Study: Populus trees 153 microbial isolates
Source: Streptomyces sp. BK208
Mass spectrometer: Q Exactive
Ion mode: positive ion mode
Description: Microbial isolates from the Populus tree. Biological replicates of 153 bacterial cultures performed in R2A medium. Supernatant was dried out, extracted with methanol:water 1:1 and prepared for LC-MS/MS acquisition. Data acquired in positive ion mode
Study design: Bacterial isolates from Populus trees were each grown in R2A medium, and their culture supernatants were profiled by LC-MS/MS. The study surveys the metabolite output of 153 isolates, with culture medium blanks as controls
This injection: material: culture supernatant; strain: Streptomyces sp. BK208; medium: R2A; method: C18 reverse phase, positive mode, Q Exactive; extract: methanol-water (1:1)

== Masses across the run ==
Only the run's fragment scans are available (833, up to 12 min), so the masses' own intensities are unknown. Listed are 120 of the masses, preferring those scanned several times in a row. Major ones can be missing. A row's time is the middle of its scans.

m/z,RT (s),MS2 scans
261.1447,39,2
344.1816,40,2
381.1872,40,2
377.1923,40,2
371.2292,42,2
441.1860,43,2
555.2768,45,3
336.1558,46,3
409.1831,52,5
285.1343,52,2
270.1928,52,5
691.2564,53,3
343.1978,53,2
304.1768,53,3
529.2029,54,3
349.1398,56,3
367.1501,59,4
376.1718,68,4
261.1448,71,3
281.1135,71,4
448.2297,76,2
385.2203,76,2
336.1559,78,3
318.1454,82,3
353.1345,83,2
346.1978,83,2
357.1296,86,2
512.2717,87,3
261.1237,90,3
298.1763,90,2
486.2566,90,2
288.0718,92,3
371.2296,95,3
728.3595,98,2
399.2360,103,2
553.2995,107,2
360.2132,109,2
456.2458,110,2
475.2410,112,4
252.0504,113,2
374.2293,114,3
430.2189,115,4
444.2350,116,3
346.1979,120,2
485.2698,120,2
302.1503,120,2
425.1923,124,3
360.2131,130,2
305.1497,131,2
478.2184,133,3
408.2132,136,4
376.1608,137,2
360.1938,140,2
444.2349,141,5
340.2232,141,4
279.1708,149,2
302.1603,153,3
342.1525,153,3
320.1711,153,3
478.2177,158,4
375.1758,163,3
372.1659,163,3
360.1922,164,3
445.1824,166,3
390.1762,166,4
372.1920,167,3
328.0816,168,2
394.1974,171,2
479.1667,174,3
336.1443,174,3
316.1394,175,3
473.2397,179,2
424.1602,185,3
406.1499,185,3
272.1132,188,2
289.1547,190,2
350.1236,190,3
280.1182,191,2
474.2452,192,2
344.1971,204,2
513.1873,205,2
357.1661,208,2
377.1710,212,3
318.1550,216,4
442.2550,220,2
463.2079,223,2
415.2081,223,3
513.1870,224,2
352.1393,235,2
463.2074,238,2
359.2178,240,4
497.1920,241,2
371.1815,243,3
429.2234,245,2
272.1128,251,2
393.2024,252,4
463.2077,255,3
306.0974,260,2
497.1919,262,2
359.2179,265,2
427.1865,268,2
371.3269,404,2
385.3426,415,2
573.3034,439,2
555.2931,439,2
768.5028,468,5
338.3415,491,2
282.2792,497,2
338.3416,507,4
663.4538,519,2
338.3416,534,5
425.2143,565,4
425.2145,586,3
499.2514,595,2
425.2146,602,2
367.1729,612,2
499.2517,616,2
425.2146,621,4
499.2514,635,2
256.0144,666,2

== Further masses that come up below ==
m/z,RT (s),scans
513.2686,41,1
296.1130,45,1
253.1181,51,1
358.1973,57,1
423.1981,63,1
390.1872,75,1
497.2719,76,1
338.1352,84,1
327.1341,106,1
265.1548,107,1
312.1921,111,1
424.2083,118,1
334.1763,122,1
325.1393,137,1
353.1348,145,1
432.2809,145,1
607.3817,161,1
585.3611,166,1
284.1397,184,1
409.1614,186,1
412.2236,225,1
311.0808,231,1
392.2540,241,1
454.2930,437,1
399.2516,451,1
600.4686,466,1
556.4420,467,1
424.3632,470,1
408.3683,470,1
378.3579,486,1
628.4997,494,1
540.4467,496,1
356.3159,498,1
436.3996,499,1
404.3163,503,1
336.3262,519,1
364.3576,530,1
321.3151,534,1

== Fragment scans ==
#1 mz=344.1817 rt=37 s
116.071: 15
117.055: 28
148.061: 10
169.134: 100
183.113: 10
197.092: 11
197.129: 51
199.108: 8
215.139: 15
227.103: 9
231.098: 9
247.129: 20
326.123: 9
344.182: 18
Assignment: Tentatively Pro-Val-Glu, CC(C)C(NC(=O)C1CCCN1)C(=O)NC(CCC(=O)O)C(=O)O or a related isomer (C15H25N3O6, [M+H]+).
Fragment ions:
- m/z 344.182 precursor
- m/z 247.129 C10H19N2O5+ (loss of C5H7NO)
- m/z 231.098 C9H15N2O5+ (loss of C6H11NO)
- m/z 227.103 C10H15N2O4+ (loss of C5H11NO2)
- m/z 215.139 C10H19N2O3+ (loss of C5H7NO3)
- m/z 199.108 C9H15N2O3+ (loss of C6H11NO3)
- m/z 197.129 C10H17N2O2+ (loss of C5H9NO4)
- m/z 197.092 C9H13N2O3+ (loss of C6H13NO3)
- m/z 183.113 C9H15N2O2+ (loss of C6H11NO4)
- m/z 169.134 C9H17N2O+ (loss of C6H9NO5)
- m/z 148.061 C5H10NO4+ (loss of C10H16N2O2)
- m/z 117.055 C5H9O3+
- m/z 116.071 C5H10NO2+

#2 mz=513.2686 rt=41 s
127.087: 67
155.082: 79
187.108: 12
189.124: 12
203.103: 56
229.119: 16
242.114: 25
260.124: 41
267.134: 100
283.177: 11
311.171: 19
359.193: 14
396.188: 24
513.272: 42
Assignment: Tentatively CC(C)C(NC(=O)C1CCCN1C(=O)CN)C(=O)NCC(=O)N1CCCC1C(=O)NC(CO)C(=O)O or a related isomer (C22H36N6O8, [M+H]+). This scan alone may not settle the call.
Fragment ions:
- m/z 513.272 precursor
- m/z 396.188 C17H26N5O6+ (loss of C5H11NO2)
- m/z 359.193 C15H27N4O6+ (loss of C7H10N2O2)
- m/z 283.177 C13H23N4O3+
- m/z 267.134 C13H19N2O4+
- m/z 260.124 C10H18N3O5+
- m/z 242.114 C10H16N3O4+
- m/z 229.119 C10H17N2O4+
- m/z 203.103 C8H15N2O4+
- m/z 189.124 C8H17N2O3+
- m/z 187.108 C8H15N2O3+
- m/z 155.082 C7H11N2O2+
- m/z 127.087 C6H11N2O+

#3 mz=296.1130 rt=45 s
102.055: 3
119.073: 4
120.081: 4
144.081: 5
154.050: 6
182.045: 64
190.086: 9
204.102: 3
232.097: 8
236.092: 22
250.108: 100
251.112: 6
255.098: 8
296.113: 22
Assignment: [M+H]+ of C14H17NO6; best candidate, uncertain: 2-[[(1R)-1-carboxy-2-phenylethyl]amino]pentanedioic acid, O=C(O)CCC(NC(Cc1ccccc1)C(=O)O)C(=O)O.
Fragment ions:
- m/z 296.113 precursor
- m/z 250.108 C13H16NO4+ (loss of CH2O2)
- m/z 236.092 C12H14NO4+ (loss of C2H4O2)
- m/z 232.097 C13H14NO3+ (loss of CH2O2 + H2O)
- m/z 190.086 C11H12NO2+ (loss of C3H6O4)
- m/z 182.045 C8H8NO4+ (loss of C6H10O2)
- m/z 154.050 C7H8NO3+ (loss of C7H10O3)
- m/z 144.081 C10H10N+ (loss of C4H8O6)
Ranked candidates for C14H17NO6 [M+H]+:
- 2-[[(1R)-1-carboxy-2-phenylethyl]amino]pentanedioic acid, O=C(O)CCC(NC(Cc1ccccc1)C(=O)O)C(=O)O, p=0.56
- 2-[(1-carboxy-3-phenylpropyl)amino]butanedioic acid, O=C(O)CC(NC(CCc1ccccc1)C(=O)O)C(=O)O, p=0.04
- not listed, p=0.40

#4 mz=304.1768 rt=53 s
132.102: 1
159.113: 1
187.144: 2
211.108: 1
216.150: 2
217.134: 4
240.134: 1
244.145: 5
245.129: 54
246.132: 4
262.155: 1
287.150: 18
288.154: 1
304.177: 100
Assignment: Tentatively N=C(N)NCCCC1NC(=O)C(Cc2ccccc2)NC1=O or a related isomer (C15H21N5O2, [M+H]+).
Fragment ions:
- m/z 304.177 precursor
- m/z 287.150 C15H19N4O2+ (loss of NH3)
- m/z 245.129 C14H17N2O2+ (loss of CH5N3)
- m/z 244.145 C14H18N3O+ (loss of CH4N2O)
- m/z 217.134 C13H17N2O+ (loss of C2H5N3O)
- m/z 187.144 C9H19N2O2+ (loss of C6H3N3)

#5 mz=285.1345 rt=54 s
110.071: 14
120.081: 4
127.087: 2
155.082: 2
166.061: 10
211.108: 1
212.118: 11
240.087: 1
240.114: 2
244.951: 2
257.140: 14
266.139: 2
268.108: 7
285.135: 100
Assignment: Tentatively CYCLO(-HIS-PHE), O=C1NC(Cc2cnc[nH]2)C(=O)NC1Cc1ccccc1 or a related isomer (C15H16N4O2, [M+H]+).
Fragment ions:
- m/z 285.135 precursor
- m/z 268.108 C15H14N3O2+ (loss of NH3)
- m/z 257.140 C14H17N4O+ (loss of CO)
- m/z 240.114 C14H14N3O+ (loss of CH3NO)
- m/z 212.118 C13H14N3+ (loss of C2H3NO2)
- m/z 166.061 C7H8N3O2+ (loss of C8H9N)
- m/z 155.082 C7H11N2O2+ (loss of C8H6N2)
- m/z 127.087 C6H11N2O+ (loss of C9H6N2O)
- m/z 110.071 C5H8N3+ (loss of C10H9NO2)

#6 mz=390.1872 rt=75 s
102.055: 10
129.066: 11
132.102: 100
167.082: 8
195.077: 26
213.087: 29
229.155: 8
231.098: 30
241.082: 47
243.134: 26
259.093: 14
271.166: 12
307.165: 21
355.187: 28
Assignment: Tentatively Glu-Ile-Glu, CCC(C)C(NC(=O)C(N)CCC(=O)O)C(=O)NC(CCC(=O)O)C(=O)O or a related isomer (C16H27N3O8, [M+H]+).
Fragment ions:
- m/z 271.166 C13H23N2O4+ (loss of C3H5NO4)
- m/z 259.093 C10H15N2O6+ (loss of C6H13NO2)
- m/z 243.134 C11H19N2O4+ (loss of C5H9NO4)
- m/z 241.082 C10H13N2O5+ (loss of C6H15NO3)
- m/z 231.098 C9H15N2O5+ (loss of C7H13NO3)
- m/z 229.155 C11H21N2O3+ (loss of C5H7NO5)
- m/z 213.087 C9H13N2O4+ (loss of C7H15NO4)
- m/z 195.077 C9H11N2O3+ (loss of C7H17NO5)
- m/z 167.082 C8H11N2O2+
- m/z 132.102 C6H14NO2+
- m/z 129.066 C5H9N2O2+
- m/z 102.055 C4H8NO2+

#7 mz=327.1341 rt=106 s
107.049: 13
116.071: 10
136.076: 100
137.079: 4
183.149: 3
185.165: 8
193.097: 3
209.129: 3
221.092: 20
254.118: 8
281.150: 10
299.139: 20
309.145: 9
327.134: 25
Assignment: Tentatively O=C1NC(Cc2ccc(O)cc2)C(=O)NC1Cc1ccc(O)cc1 or a related isomer (C18H18N2O4, [M+H]+).
Fragment ions:
- m/z 327.134 precursor
- m/z 299.139 C17H19N2O3+ (loss of CO)
- m/z 254.118 C16H16NO2+ (loss of C2H3NO2)
- m/z 221.092 C11H13N2O3+ (loss of C7H6O)
- m/z 136.076 C8H10NO+ (loss of C10H9NO3)
- m/z 116.071 C5H10NO2+
- m/z 107.049 C7H7O+

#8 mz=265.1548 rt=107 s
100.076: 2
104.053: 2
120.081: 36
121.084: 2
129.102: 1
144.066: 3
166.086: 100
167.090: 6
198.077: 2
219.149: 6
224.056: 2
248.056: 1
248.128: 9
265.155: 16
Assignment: Tentatively 2-(5-aminopentanoylamino)-3-phenylpropanoic acid, NCCCCC(=O)NC(Cc1ccccc1)C(=O)O or a related isomer (C14H20N2O3, [M+H]+).
Fragment ions:
- m/z 265.155 precursor
- m/z 248.128 C14H18NO3+ (loss of NH3)
- m/z 219.149 C13H19N2O+ (loss of CH2O2)
- m/z 166.086 C9H12NO2+ (loss of C5H9NO)
Ranked candidates for C14H20N2O3 [M+H]+:
- 2-(5-aminopentanoylamino)-3-phenylpropanoic acid, NCCCCC(=O)NC(Cc1ccccc1)C(=O)O, p=0.13
- 2-(4-aminopentanoylamino)-3-phenylpropanoic acid, CC(N)CCC(=O)NC(Cc1ccccc1)C(=O)O, p=0.11
- 2-[(4-amino-2-methylbutanoyl)amino]-3-phenylpropanoic acid, CC(CCN)C(=O)NC(Cc1ccccc1)C(=O)O, p=0.04
- not listed, p=0.72

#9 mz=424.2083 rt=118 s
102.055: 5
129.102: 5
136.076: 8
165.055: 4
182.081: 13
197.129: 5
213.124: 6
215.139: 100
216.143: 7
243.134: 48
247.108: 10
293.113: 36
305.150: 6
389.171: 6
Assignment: Tentatively Ile-Tyr-Glu, CCC(C)C(N)C(=O)NC(Cc1ccc(O)cc1)C(=O)NC(CCC(=O)O)C(=O)O or a related isomer (C20H29N3O7, [M+H]+).
Fragment ions:
- m/z 389.171 C20H25N2O6+ (loss of H2O + NH3)
- m/z 305.150 C16H21N2O4+ (loss of C4H9NO3)
- m/z 293.113 C14H17N2O5+ (loss of C6H13NO2)
- m/z 247.108 C13H15N2O3+ (loss of C7H15NO4)
- m/z 243.134 C11H19N2O4+ (loss of C9H11NO3)
- m/z 215.139 C10H19N2O3+
- m/z 213.124 C10H17N2O3+
- m/z 197.129 C10H17N2O2+
- m/z 182.081 C9H12NO3+
- m/z 165.055 C9H9O3+
- m/z 136.076 C8H10NO+
- m/z 129.102 C6H13N2O+
- m/z 102.055 C4H8NO2+

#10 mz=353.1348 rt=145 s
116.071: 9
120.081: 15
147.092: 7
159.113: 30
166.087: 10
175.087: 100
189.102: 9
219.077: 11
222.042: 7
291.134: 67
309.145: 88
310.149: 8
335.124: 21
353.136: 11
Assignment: [M+H]+ of C16H20N2O7; best candidate, uncertain: Cc1cc2nc(C(=O)O)c(=O)n(CC(O)C(O)C(O)CO)c2cc1C.
Fragment ions:
- m/z 353.136 precursor
- m/z 335.124 C16H19N2O6+ (loss of H2O)
- m/z 309.145 C15H21N2O5+ (loss of CO2)
- m/z 291.134 C15H19N2O4+ (loss of CH2O3)
- m/z 219.077 C11H11N2O3+ (loss of C5H10O4)
- m/z 189.102 C11H13N2O+ (loss of C5H8O6)
- m/z 175.087 C10H11N2O+ (loss of C6H10O6)
- m/z 166.087 C9H12NO2+ (loss of C7H9NO5)
- m/z 159.113 C7H15N2O2+ (loss of C9H6O5)
- m/z 147.092 C9H11N2+
- m/z 116.071 C5H10NO2+
Ranked candidates for C16H20N2O7 [M+H]+:
- Cc1cc2nc(C(=O)O)c(=O)n(CC(O)C(O)C(O)CO)c2cc1C, p=0.68
- not listed, p=0.32

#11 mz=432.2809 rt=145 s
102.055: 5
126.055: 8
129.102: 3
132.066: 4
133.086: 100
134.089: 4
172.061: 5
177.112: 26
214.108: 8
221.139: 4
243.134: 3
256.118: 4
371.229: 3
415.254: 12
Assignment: [M+NH4]+ of C18H38O10; probably Nonaethylene glycol, OCCOCCOCCOCCOCCOCCOCCOCCOCCO or a near isomer. Likely class: Organooxygen compounds.
Fragment ions:
- m/z 415.254 C18H39O10+ (loss of NH3)
- m/z 221.139 C10H21O5+
- m/z 214.108 C10H16NO4+
- m/z 177.112 C8H17O4+
- m/z 172.061 C7H10NO4+
- m/z 133.086 C6H13O3+
Ranked candidates for C18H38O10 [M+NH4]+:
- Nonaethylene glycol, OCCOCCOCCOCCOCCOCCOCCOCCOCCO, p=0.36
- not listed, p=0.64

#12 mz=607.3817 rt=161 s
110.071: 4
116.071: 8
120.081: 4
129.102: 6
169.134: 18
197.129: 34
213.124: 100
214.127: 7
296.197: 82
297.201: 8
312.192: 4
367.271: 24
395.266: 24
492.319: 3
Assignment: Tentatively CC(C)C(NC(=O)C1CCCN1)C(=O)NC(C(=O)NC(C(=O)N1CCCC1C(=O)N1CCCC1C(=O)O)C(C)C)C(C)C or a related isomer (C30H50N6O7, [M+H]+).
Fragment ions:
- m/z 395.266 C20H35N4O4+
- m/z 367.271 C19H35N4O3+
- m/z 312.192 C15H26N3O4+
- m/z 296.197 C15H26N3O3+
- m/z 213.124 C10H17N2O3+
- m/z 197.129 C10H17N2O2+
- m/z 169.134 C9H17N2O+
- m/z 129.102 C6H13N2O+
- m/z 116.071 C5H10NO2+

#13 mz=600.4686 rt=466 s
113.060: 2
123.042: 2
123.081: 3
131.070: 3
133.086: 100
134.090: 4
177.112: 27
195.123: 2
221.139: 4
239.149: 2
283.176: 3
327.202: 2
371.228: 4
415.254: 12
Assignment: Tentatively Polidocanol, CCCCCCCCCCCCOCCOCCOCCOCCOCCOCCOCCOCCOCCO or a related isomer (C30H62O10, [M+NH4]+).
Fragment ions:
- m/z 415.254 C18H39O10+ (loss of C12H27N)
- m/z 371.228 C16H35O9+
- m/z 221.139 C10H21O5+
- m/z 177.112 C8H17O4+
- m/z 133.086 C6H13O3+

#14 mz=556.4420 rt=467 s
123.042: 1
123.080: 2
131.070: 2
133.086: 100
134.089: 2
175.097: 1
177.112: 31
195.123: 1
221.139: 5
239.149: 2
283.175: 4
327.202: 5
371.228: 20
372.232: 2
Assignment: Tentatively Octaethylene glycol monododecyl ether, CCCCCCCCCCCCOCCOCCOCCOCCOCCOCCOCCOCCO or a related isomer (C28H58O9, [M+NH4]+).
Fragment ions:
- m/z 371.228 C16H35O9+ (loss of C12H27N)
- m/z 327.202 C14H31O8+
- m/z 283.175 C12H27O7+
- m/z 221.139 C10H21O5+
- m/z 177.112 C8H17O4+
- m/z 133.086 C6H13O3+

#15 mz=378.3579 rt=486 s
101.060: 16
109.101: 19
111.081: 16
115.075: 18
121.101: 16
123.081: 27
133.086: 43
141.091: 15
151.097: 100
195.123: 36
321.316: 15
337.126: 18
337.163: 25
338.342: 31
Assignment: Tentatively 2-[2-(2-pentadecoxyethoxy)ethoxy]ethanol, CCCCCCCCCCCCCCCOCCOCCOCCO or a related isomer (C21H44O4, [M+NH4]+).
Fragment ions:
- m/z 151.097 C6H15O4+
- m/z 141.091 C8H13O2+
- m/z 123.081 C8H11O+
- m/z 121.101 C9H13+
- m/z 115.075 C6H11O2+
- m/z 111.081 C7H11O+
- m/z 109.101 C8H13+
- m/z 101.060 C5H9O2+

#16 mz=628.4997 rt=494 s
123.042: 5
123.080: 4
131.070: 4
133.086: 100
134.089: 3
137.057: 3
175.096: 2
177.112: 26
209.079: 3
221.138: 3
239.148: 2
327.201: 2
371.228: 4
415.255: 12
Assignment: Tentatively CCCCCCCCCCCCCCOCCOCCOCCOCCOCCOCCOCCOCCOCCO or a related isomer (C32H66O10, [M+NH4]+).
Fragment ions:
- m/z 415.255 C18H39O10+
- m/z 371.228 C16H35O9+
- m/z 177.112 C8H17O4+
- m/z 133.086 C6H13O3+
- m/z 131.070 C6H11O3+

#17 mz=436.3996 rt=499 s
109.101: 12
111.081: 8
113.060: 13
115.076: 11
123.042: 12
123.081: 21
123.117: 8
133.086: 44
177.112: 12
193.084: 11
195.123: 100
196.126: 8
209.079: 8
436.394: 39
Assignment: Tentatively 2-[2-[2-(2-hexadecoxyethoxy)ethoxy]ethoxy]ethanol, CCCCCCCCCCCCCCCCOCCOCCOCCOCCO or a related isomer (C24H50O5, [M+NH4]+).
Fragment ions:
- m/z 195.123 C8H19O5+
- m/z 123.117 C9H15+
- m/z 123.081 C8H11O+
- m/z 115.076 C6H11O2+
- m/z 113.060 C6H9O2+
- m/z 111.081 C7H11O+
- m/z 109.101 C8H13+

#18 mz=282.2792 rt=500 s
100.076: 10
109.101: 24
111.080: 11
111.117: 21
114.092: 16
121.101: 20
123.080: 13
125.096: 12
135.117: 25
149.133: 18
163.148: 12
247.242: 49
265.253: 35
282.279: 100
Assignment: A weak lead: FA 18:1 amide, C18H35NO, [M+H]+.
Fragment ions:
- m/z 282.279 precursor
- m/z 265.253 C18H33O+ (loss of NH3)
- m/z 247.242 C18H31+ (loss of H2O + NH3)
- m/z 149.133 C11H17+
- m/z 135.117 C10H15+
- m/z 125.096 C8H13O+ (loss of C10H23N)
- m/z 123.080 C8H11O+
- m/z 121.101 C9H13+
- m/z 114.092 C6H12NO+ (loss of C12H24)
- m/z 111.117 C8H15+ (loss of C10H21NO)
- m/z 111.080 C7H11O+ (loss of C11H25N)
- m/z 109.101 C8H13+ (loss of C10H23NO)
- m/z 100.076 C5H10NO+ (loss of C13H26)

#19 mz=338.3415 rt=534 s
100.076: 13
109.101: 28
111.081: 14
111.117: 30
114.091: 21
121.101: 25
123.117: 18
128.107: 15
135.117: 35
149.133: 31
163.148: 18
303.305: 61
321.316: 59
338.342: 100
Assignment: C22H43NO, seen as [M+H]+: FA 22:1 amide. Double-bond position and branching are not determined.
Fragment ions:
- m/z 338.342 precursor
- m/z 321.316 C22H41O+ (loss of NH3)
- m/z 303.305 C22H39+ (loss of H2O + NH3)
- m/z 163.148 C12H19+
- m/z 149.133 C11H17+
- m/z 135.117 C10H15+
- m/z 128.107 C7H14NO+
- m/z 123.117 C9H15+
- m/z 121.101 C9H13+
- m/z 114.091 C6H12NO+
- m/z 111.117 C8H15+
- m/z 109.101 C8H13+

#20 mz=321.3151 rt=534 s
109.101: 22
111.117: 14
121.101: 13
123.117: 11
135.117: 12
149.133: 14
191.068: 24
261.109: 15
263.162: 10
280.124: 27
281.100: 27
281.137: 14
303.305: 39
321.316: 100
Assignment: Elutes with scan 19, and together they fit one molecule, C22H43NO, as [M+H]+ there and [M+H-NH3]+ here. From this scan alone: A weak lead: FA 22:1, C22H42O2, [M+H-H2O]+.

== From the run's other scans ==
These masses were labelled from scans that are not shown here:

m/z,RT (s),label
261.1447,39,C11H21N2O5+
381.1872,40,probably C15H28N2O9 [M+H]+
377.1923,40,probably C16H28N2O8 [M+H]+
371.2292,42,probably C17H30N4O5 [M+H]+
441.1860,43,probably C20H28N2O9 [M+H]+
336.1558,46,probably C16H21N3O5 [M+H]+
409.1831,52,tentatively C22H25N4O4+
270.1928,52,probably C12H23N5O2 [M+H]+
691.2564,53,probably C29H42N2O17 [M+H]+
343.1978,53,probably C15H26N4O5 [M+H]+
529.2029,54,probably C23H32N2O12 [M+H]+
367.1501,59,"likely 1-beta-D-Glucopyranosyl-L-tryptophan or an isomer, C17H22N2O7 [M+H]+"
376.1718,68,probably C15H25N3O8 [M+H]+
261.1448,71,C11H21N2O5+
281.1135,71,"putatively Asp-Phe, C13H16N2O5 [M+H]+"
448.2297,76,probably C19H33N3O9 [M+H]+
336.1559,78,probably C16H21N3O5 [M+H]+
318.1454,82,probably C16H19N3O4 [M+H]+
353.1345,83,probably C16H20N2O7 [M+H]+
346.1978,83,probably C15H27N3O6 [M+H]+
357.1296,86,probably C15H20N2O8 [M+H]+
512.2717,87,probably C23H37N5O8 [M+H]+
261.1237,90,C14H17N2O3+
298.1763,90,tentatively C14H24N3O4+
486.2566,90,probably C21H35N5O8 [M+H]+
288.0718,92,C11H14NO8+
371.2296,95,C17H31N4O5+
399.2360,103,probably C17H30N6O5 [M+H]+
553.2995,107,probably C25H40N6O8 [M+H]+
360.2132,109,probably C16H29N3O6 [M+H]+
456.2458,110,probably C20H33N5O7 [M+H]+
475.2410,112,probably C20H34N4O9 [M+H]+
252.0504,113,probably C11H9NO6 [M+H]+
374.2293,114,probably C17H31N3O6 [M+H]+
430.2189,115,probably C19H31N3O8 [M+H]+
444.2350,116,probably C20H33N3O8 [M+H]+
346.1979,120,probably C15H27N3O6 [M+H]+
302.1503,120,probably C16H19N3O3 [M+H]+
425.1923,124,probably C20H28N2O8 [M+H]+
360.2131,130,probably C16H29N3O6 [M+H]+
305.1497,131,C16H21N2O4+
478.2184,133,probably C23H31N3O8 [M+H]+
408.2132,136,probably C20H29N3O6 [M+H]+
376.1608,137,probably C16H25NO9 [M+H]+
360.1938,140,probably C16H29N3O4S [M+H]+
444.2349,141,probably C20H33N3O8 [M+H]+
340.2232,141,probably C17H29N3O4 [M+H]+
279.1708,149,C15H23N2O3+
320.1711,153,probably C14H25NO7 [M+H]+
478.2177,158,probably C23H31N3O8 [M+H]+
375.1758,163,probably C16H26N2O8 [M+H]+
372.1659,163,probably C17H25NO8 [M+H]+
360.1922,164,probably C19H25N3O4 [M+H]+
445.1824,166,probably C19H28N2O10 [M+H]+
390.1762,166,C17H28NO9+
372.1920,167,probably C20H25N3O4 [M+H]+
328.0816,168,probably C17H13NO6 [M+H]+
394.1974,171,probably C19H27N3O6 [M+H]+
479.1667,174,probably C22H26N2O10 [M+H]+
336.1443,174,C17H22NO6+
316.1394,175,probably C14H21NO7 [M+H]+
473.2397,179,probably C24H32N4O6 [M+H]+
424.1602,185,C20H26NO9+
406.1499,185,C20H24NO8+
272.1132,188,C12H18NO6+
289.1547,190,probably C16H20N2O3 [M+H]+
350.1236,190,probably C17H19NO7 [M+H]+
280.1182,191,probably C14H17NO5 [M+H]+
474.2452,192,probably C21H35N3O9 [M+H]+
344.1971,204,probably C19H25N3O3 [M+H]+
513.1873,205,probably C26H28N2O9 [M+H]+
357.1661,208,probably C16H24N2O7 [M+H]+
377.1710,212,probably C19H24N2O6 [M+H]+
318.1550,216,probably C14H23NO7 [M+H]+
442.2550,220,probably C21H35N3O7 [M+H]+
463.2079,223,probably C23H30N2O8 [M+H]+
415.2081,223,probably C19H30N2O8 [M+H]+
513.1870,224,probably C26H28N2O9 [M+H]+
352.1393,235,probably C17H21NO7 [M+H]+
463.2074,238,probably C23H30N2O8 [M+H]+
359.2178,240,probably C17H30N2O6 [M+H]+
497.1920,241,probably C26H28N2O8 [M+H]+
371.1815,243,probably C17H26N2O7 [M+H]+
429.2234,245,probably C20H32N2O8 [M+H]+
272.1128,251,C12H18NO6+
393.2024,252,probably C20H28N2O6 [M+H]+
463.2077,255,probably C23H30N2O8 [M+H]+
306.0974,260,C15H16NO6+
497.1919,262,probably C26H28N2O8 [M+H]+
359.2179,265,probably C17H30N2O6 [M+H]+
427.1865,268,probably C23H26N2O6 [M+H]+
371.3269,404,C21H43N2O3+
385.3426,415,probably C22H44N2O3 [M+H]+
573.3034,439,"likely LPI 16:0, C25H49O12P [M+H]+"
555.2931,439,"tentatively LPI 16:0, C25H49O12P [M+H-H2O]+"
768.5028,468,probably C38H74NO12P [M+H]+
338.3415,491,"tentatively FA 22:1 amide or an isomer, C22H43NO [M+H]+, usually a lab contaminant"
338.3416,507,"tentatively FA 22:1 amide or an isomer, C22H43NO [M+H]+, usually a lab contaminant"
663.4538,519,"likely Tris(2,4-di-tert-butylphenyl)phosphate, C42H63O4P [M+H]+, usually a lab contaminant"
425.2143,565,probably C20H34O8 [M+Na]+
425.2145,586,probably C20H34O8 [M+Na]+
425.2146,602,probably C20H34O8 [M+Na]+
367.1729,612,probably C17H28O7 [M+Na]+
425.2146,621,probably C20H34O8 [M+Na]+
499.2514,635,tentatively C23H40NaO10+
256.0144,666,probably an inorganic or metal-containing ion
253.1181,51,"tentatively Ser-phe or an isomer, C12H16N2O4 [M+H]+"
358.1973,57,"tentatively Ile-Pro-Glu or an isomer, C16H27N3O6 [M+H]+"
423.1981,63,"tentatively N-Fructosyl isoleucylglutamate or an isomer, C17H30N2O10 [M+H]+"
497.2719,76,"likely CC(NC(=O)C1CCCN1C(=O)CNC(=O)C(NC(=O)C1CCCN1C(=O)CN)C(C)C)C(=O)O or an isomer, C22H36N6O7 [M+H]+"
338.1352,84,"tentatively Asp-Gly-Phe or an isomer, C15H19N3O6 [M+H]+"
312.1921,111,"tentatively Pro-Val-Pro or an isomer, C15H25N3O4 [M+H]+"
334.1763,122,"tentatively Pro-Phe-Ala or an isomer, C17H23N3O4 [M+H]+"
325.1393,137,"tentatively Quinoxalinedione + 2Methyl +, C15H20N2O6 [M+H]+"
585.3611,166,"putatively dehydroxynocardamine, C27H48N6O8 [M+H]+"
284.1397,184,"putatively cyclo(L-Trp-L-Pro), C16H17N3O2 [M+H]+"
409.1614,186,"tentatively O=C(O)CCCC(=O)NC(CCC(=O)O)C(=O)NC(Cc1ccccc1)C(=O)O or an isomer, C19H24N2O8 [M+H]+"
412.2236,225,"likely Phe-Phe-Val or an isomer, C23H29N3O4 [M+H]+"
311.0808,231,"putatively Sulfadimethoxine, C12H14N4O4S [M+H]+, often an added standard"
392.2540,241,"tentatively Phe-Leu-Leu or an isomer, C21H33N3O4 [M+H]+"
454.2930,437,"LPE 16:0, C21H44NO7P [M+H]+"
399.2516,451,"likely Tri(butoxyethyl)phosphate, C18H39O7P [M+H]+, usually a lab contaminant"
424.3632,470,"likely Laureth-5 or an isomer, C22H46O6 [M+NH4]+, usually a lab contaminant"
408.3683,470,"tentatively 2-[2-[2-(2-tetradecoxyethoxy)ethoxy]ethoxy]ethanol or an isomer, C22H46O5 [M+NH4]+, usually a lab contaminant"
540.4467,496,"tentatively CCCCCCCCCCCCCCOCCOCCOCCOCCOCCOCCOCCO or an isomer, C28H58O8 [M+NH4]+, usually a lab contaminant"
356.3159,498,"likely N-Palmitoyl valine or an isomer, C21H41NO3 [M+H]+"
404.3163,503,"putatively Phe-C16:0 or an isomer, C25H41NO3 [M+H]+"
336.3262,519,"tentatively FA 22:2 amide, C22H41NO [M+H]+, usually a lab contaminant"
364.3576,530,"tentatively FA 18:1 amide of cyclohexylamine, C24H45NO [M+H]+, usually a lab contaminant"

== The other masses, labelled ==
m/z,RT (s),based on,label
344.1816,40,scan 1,"tentatively Pro-Val-Glu or an isomer, C15H25N3O6 [M+H]+"
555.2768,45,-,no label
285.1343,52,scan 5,"tentatively CYCLO(-HIS-PHE) or an isomer, C15H16N4O2 [M+H]+"
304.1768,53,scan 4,"tentatively N=C(N)NCCCC1NC(=O)C(Cc2ccccc2)NC1=O or an isomer, C15H21N5O2 [M+H]+"
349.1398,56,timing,probably [M+H-H2O]+ of the molecule that gives 367.1501 (likely 1-beta-D-Glucopyranosyl-L-tryptophan or an isomer)
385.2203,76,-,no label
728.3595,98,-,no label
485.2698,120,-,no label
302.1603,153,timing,probably [M+H-H2O]+ of the molecule that gives 320.1711 (C14H25NO7)
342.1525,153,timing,probably [M+Na]+ of the molecule that gives 320.1711 (C14H25NO7)
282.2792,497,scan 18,"tentatively FA 18:1 amide, C18H35NO [M+H]+, usually a lab contaminant"
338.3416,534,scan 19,"putatively FA 22:1 amide, C22H43NO [M+H]+, usually a lab contaminant"
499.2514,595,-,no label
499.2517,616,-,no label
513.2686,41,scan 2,"tentatively CC(C)C(NC(=O)C1CCCN1C(=O)CN)C(=O)NCC(=O)N1CCCC1C(=O)NC(CO)C(=O)O or an isomer, C22H36N6O8 [M+H]+"
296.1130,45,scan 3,"tentatively 2-[[(1R)-1-carboxy-2-phenylethyl]amino]pentanedioic acid, C14H17NO6 [M+H]+"
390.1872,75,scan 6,"tentatively Glu-Ile-Glu or an isomer, C16H27N3O8 [M+H]+"
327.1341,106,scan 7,"tentatively O=C1NC(Cc2ccc(O)cc2)C(=O)NC1Cc1ccc(O)cc1 or an isomer, C18H18N2O4 [M+H]+"
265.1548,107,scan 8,"tentatively 2-(5-aminopentanoylamino)-3-phenylpropanoic acid or an isomer, C14H20N2O3 [M+H]+"
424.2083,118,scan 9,"tentatively Ile-Tyr-Glu or an isomer, C20H29N3O7 [M+H]+"
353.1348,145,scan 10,"tentatively Cc1cc2nc(C(=O)O)c(=O)n(CC(O)C(O)C(O)CO)c2cc1C, C16H20N2O7 [M+H]+"
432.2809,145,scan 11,"likely Nonaethylene glycol or an isomer, C18H38O10 [M+NH4]+, usually a lab contaminant"
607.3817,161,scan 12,"tentatively CC(C)C(NC(=O)C1CCCN1)C(=O)NC(C(=O)NC(C(=O)N1CCCC1C(=O)N1CCCC1C(=O)O)C(C)C)C(C)C or an isomer, C30H50N6O7 [M+H]+"
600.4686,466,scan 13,"tentatively Polidocanol or an isomer, C30H62O10 [M+NH4]+, usually a lab contaminant"
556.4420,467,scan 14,"tentatively Octaethylene glycol monododecyl ether or an isomer, C28H58O9 [M+NH4]+, usually a lab contaminant"
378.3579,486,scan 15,"tentatively 2-[2-(2-pentadecoxyethoxy)ethoxy]ethanol or an isomer, C21H44O4 [M+NH4]+, usually a lab contaminant"
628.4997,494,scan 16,"tentatively CCCCCCCCCCCCCCOCCOCCOCCOCCOCCOCCOCCOCCOCCO or an isomer, C32H66O10 [M+NH4]+, usually a lab contaminant"
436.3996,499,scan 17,"tentatively 2-[2-[2-(2-hexadecoxyethoxy)ethoxy]ethoxy]ethanol or an isomer, C24H50O5 [M+NH4]+, usually a lab contaminant"
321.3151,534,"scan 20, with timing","tentatively FA 22:1, C22H42O2 [M+H-H2O]+, though it may just be [M+H-NH3]+ of the molecule that gives 338.3416 (putatively FA 22:1 amide), usually a lab contaminant"

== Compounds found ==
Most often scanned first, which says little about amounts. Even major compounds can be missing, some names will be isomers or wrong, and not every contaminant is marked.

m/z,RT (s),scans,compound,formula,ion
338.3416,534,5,"putatively FA 22:1 amide, usually a lab contaminant",C22H43NO,[M+H]+
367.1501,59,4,likely 1-beta-D-Glucopyranosyl-L-tryptophan or an isomer,C17H22N2O7,[M+H]+
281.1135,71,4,putatively Asp-Phe,C13H16N2O5,[M+H]+
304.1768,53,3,tentatively N=C(N)NCCCC1NC(=O)C(Cc2ccccc2)NC1=O or an isomer,C15H21N5O2,[M+H]+
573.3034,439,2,likely LPI 16:0,C25H49O12P,[M+H]+
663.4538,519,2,"likely Tris(2,4-di-tert-butylphenyl)phosphate, usually a lab contaminant",C42H63O4P,[M+H]+
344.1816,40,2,tentatively Pro-Val-Glu or an isomer,C15H25N3O6,[M+H]+
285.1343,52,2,tentatively CYCLO(-HIS-PHE) or an isomer,C15H16N4O2,[M+H]+
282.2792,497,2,"tentatively FA 18:1 amide, usually a lab contaminant",C18H35NO,[M+H]+
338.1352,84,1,tentatively Asp-Gly-Phe or an isomer,C15H19N3O6,[M+H]+
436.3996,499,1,"tentatively 2-[2-[2-(2-hexadecoxyethoxy)ethoxy]ethoxy]ethanol or an isomer, usually a lab contaminant",C24H50O5,[M+NH4]+
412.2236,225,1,likely Phe-Phe-Val or an isomer,C23H29N3O4,[M+H]+
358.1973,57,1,tentatively Ile-Pro-Glu or an isomer,C16H27N3O6,[M+H]+
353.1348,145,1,tentatively Cc1cc2nc(C(=O)O)c(=O)n(CC(O)C(O)C(O)CO)c2cc1C,C16H20N2O7,[M+H]+
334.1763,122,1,tentatively Pro-Phe-Ala or an isomer,C17H23N3O4,[M+H]+
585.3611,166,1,putatively dehydroxynocardamine,C27H48N6O8,[M+H]+
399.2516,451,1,"likely Tri(butoxyethyl)phosphate, usually a lab contaminant",C18H39O7P,[M+H]+
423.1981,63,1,tentatively N-Fructosyl isoleucylglutamate or an isomer,C17H30N2O10,[M+H]+
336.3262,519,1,"tentatively FA 22:2 amide, usually a lab contaminant",C22H41NO,[M+H]+
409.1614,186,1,tentatively O=C(O)CCCC(=O)NC(CCC(=O)O)C(=O)NC(Cc1ccccc1)C(=O)O or an isomer,C19H24N2O8,[M+H]+
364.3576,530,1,"tentatively FA 18:1 amide of cyclohexylamine, usually a lab contaminant",C24H45NO,[M+H]+
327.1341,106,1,tentatively O=C1NC(Cc2ccc(O)cc2)C(=O)NC1Cc1ccc(O)cc1 or an isomer,C18H18N2O4,[M+H]+
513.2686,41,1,tentatively CC(C)C(NC(=O)C1CCCN1C(=O)CN)C(=O)NCC(=O)N1CCCC1C(=O)NC(CO)C(=O)O or an isomer,C22H36N6O8,[M+H]+
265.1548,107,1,tentatively 2-(5-aminopentanoylamino)-3-phenylpropanoic acid or an isomer,C14H20N2O3,[M+H]+
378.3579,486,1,"tentatively 2-[2-(2-pentadecoxyethoxy)ethoxy]ethanol or an isomer, usually a lab contaminant",C21H44O4,[M+NH4]+
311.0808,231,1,"putatively Sulfadimethoxine, often an added standard",C12H14N4O4S,[M+H]+
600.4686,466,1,"tentatively Polidocanol or an isomer, usually a lab contaminant",C30H62O10,[M+NH4]+
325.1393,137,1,tentatively Quinoxalinedione + 2Methyl +,C15H20N2O6,[M+H]+
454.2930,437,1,LPE 16:0,C21H44NO7P,[M+H]+
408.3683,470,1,"tentatively 2-[2-[2-(2-tetradecoxyethoxy)ethoxy]ethoxy]ethanol or an isomer, usually a lab contaminant",C22H46O5,[M+NH4]+
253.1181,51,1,tentatively Ser-phe or an isomer,C12H16N2O4,[M+H]+
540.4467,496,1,"tentatively CCCCCCCCCCCCCCOCCOCCOCCOCCOCCOCCOCCO or an isomer, usually a lab contaminant",C28H58O8,[M+NH4]+
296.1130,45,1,tentatively 2-[[(1R)-1-carboxy-2-phenylethyl]amino]pentanedioic acid,C14H17NO6,[M+H]+
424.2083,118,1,tentatively Ile-Tyr-Glu or an isomer,C20H29N3O7,[M+H]+
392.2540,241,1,tentatively Phe-Leu-Leu or an isomer,C21H33N3O4,[M+H]+
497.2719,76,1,likely CC(NC(=O)C1CCCN1C(=O)CNC(=O)C(NC(=O)C1CCCN1C(=O)CN)C(C)C)C(=O)O or an isomer,C22H36N6O7,[M+H]+
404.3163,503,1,putatively Phe-C16:0 or an isomer,C25H41NO3,[M+H]+
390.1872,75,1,tentatively Glu-Ile-Glu or an isomer,C16H27N3O8,[M+H]+
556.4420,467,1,"tentatively Octaethylene glycol monododecyl ether or an isomer, usually a lab contaminant",C28H58O9,[M+NH4]+
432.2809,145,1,"likely Nonaethylene glycol or an isomer, usually a lab contaminant",C18H38O10,[M+NH4]+
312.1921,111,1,tentatively Pro-Val-Pro or an isomer,C15H25N3O4,[M+H]+
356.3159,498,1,likely N-Palmitoyl valine or an isomer,C21H41NO3,[M+H]+
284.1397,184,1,putatively cyclo(L-Trp-L-Pro),C16H17N3O2,[M+H]+
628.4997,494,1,"tentatively CCCCCCCCCCCCCCOCCOCCOCCOCCOCCOCCOCCOCCOCCO or an isomer, usually a lab contaminant",C32H66O10,[M+NH4]+
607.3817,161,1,tentatively CC(C)C(NC(=O)C1CCCN1)C(=O)NC(C(=O)NC(C(=O)N1CCCC1C(=O)N1CCCC1C(=O)O)C(C)C)C(C)C or an isomer,C30H50N6O7,[M+H]+
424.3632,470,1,"likely Laureth-5 or an isomer, usually a lab contaminant",C22H46O6,[M+NH4]+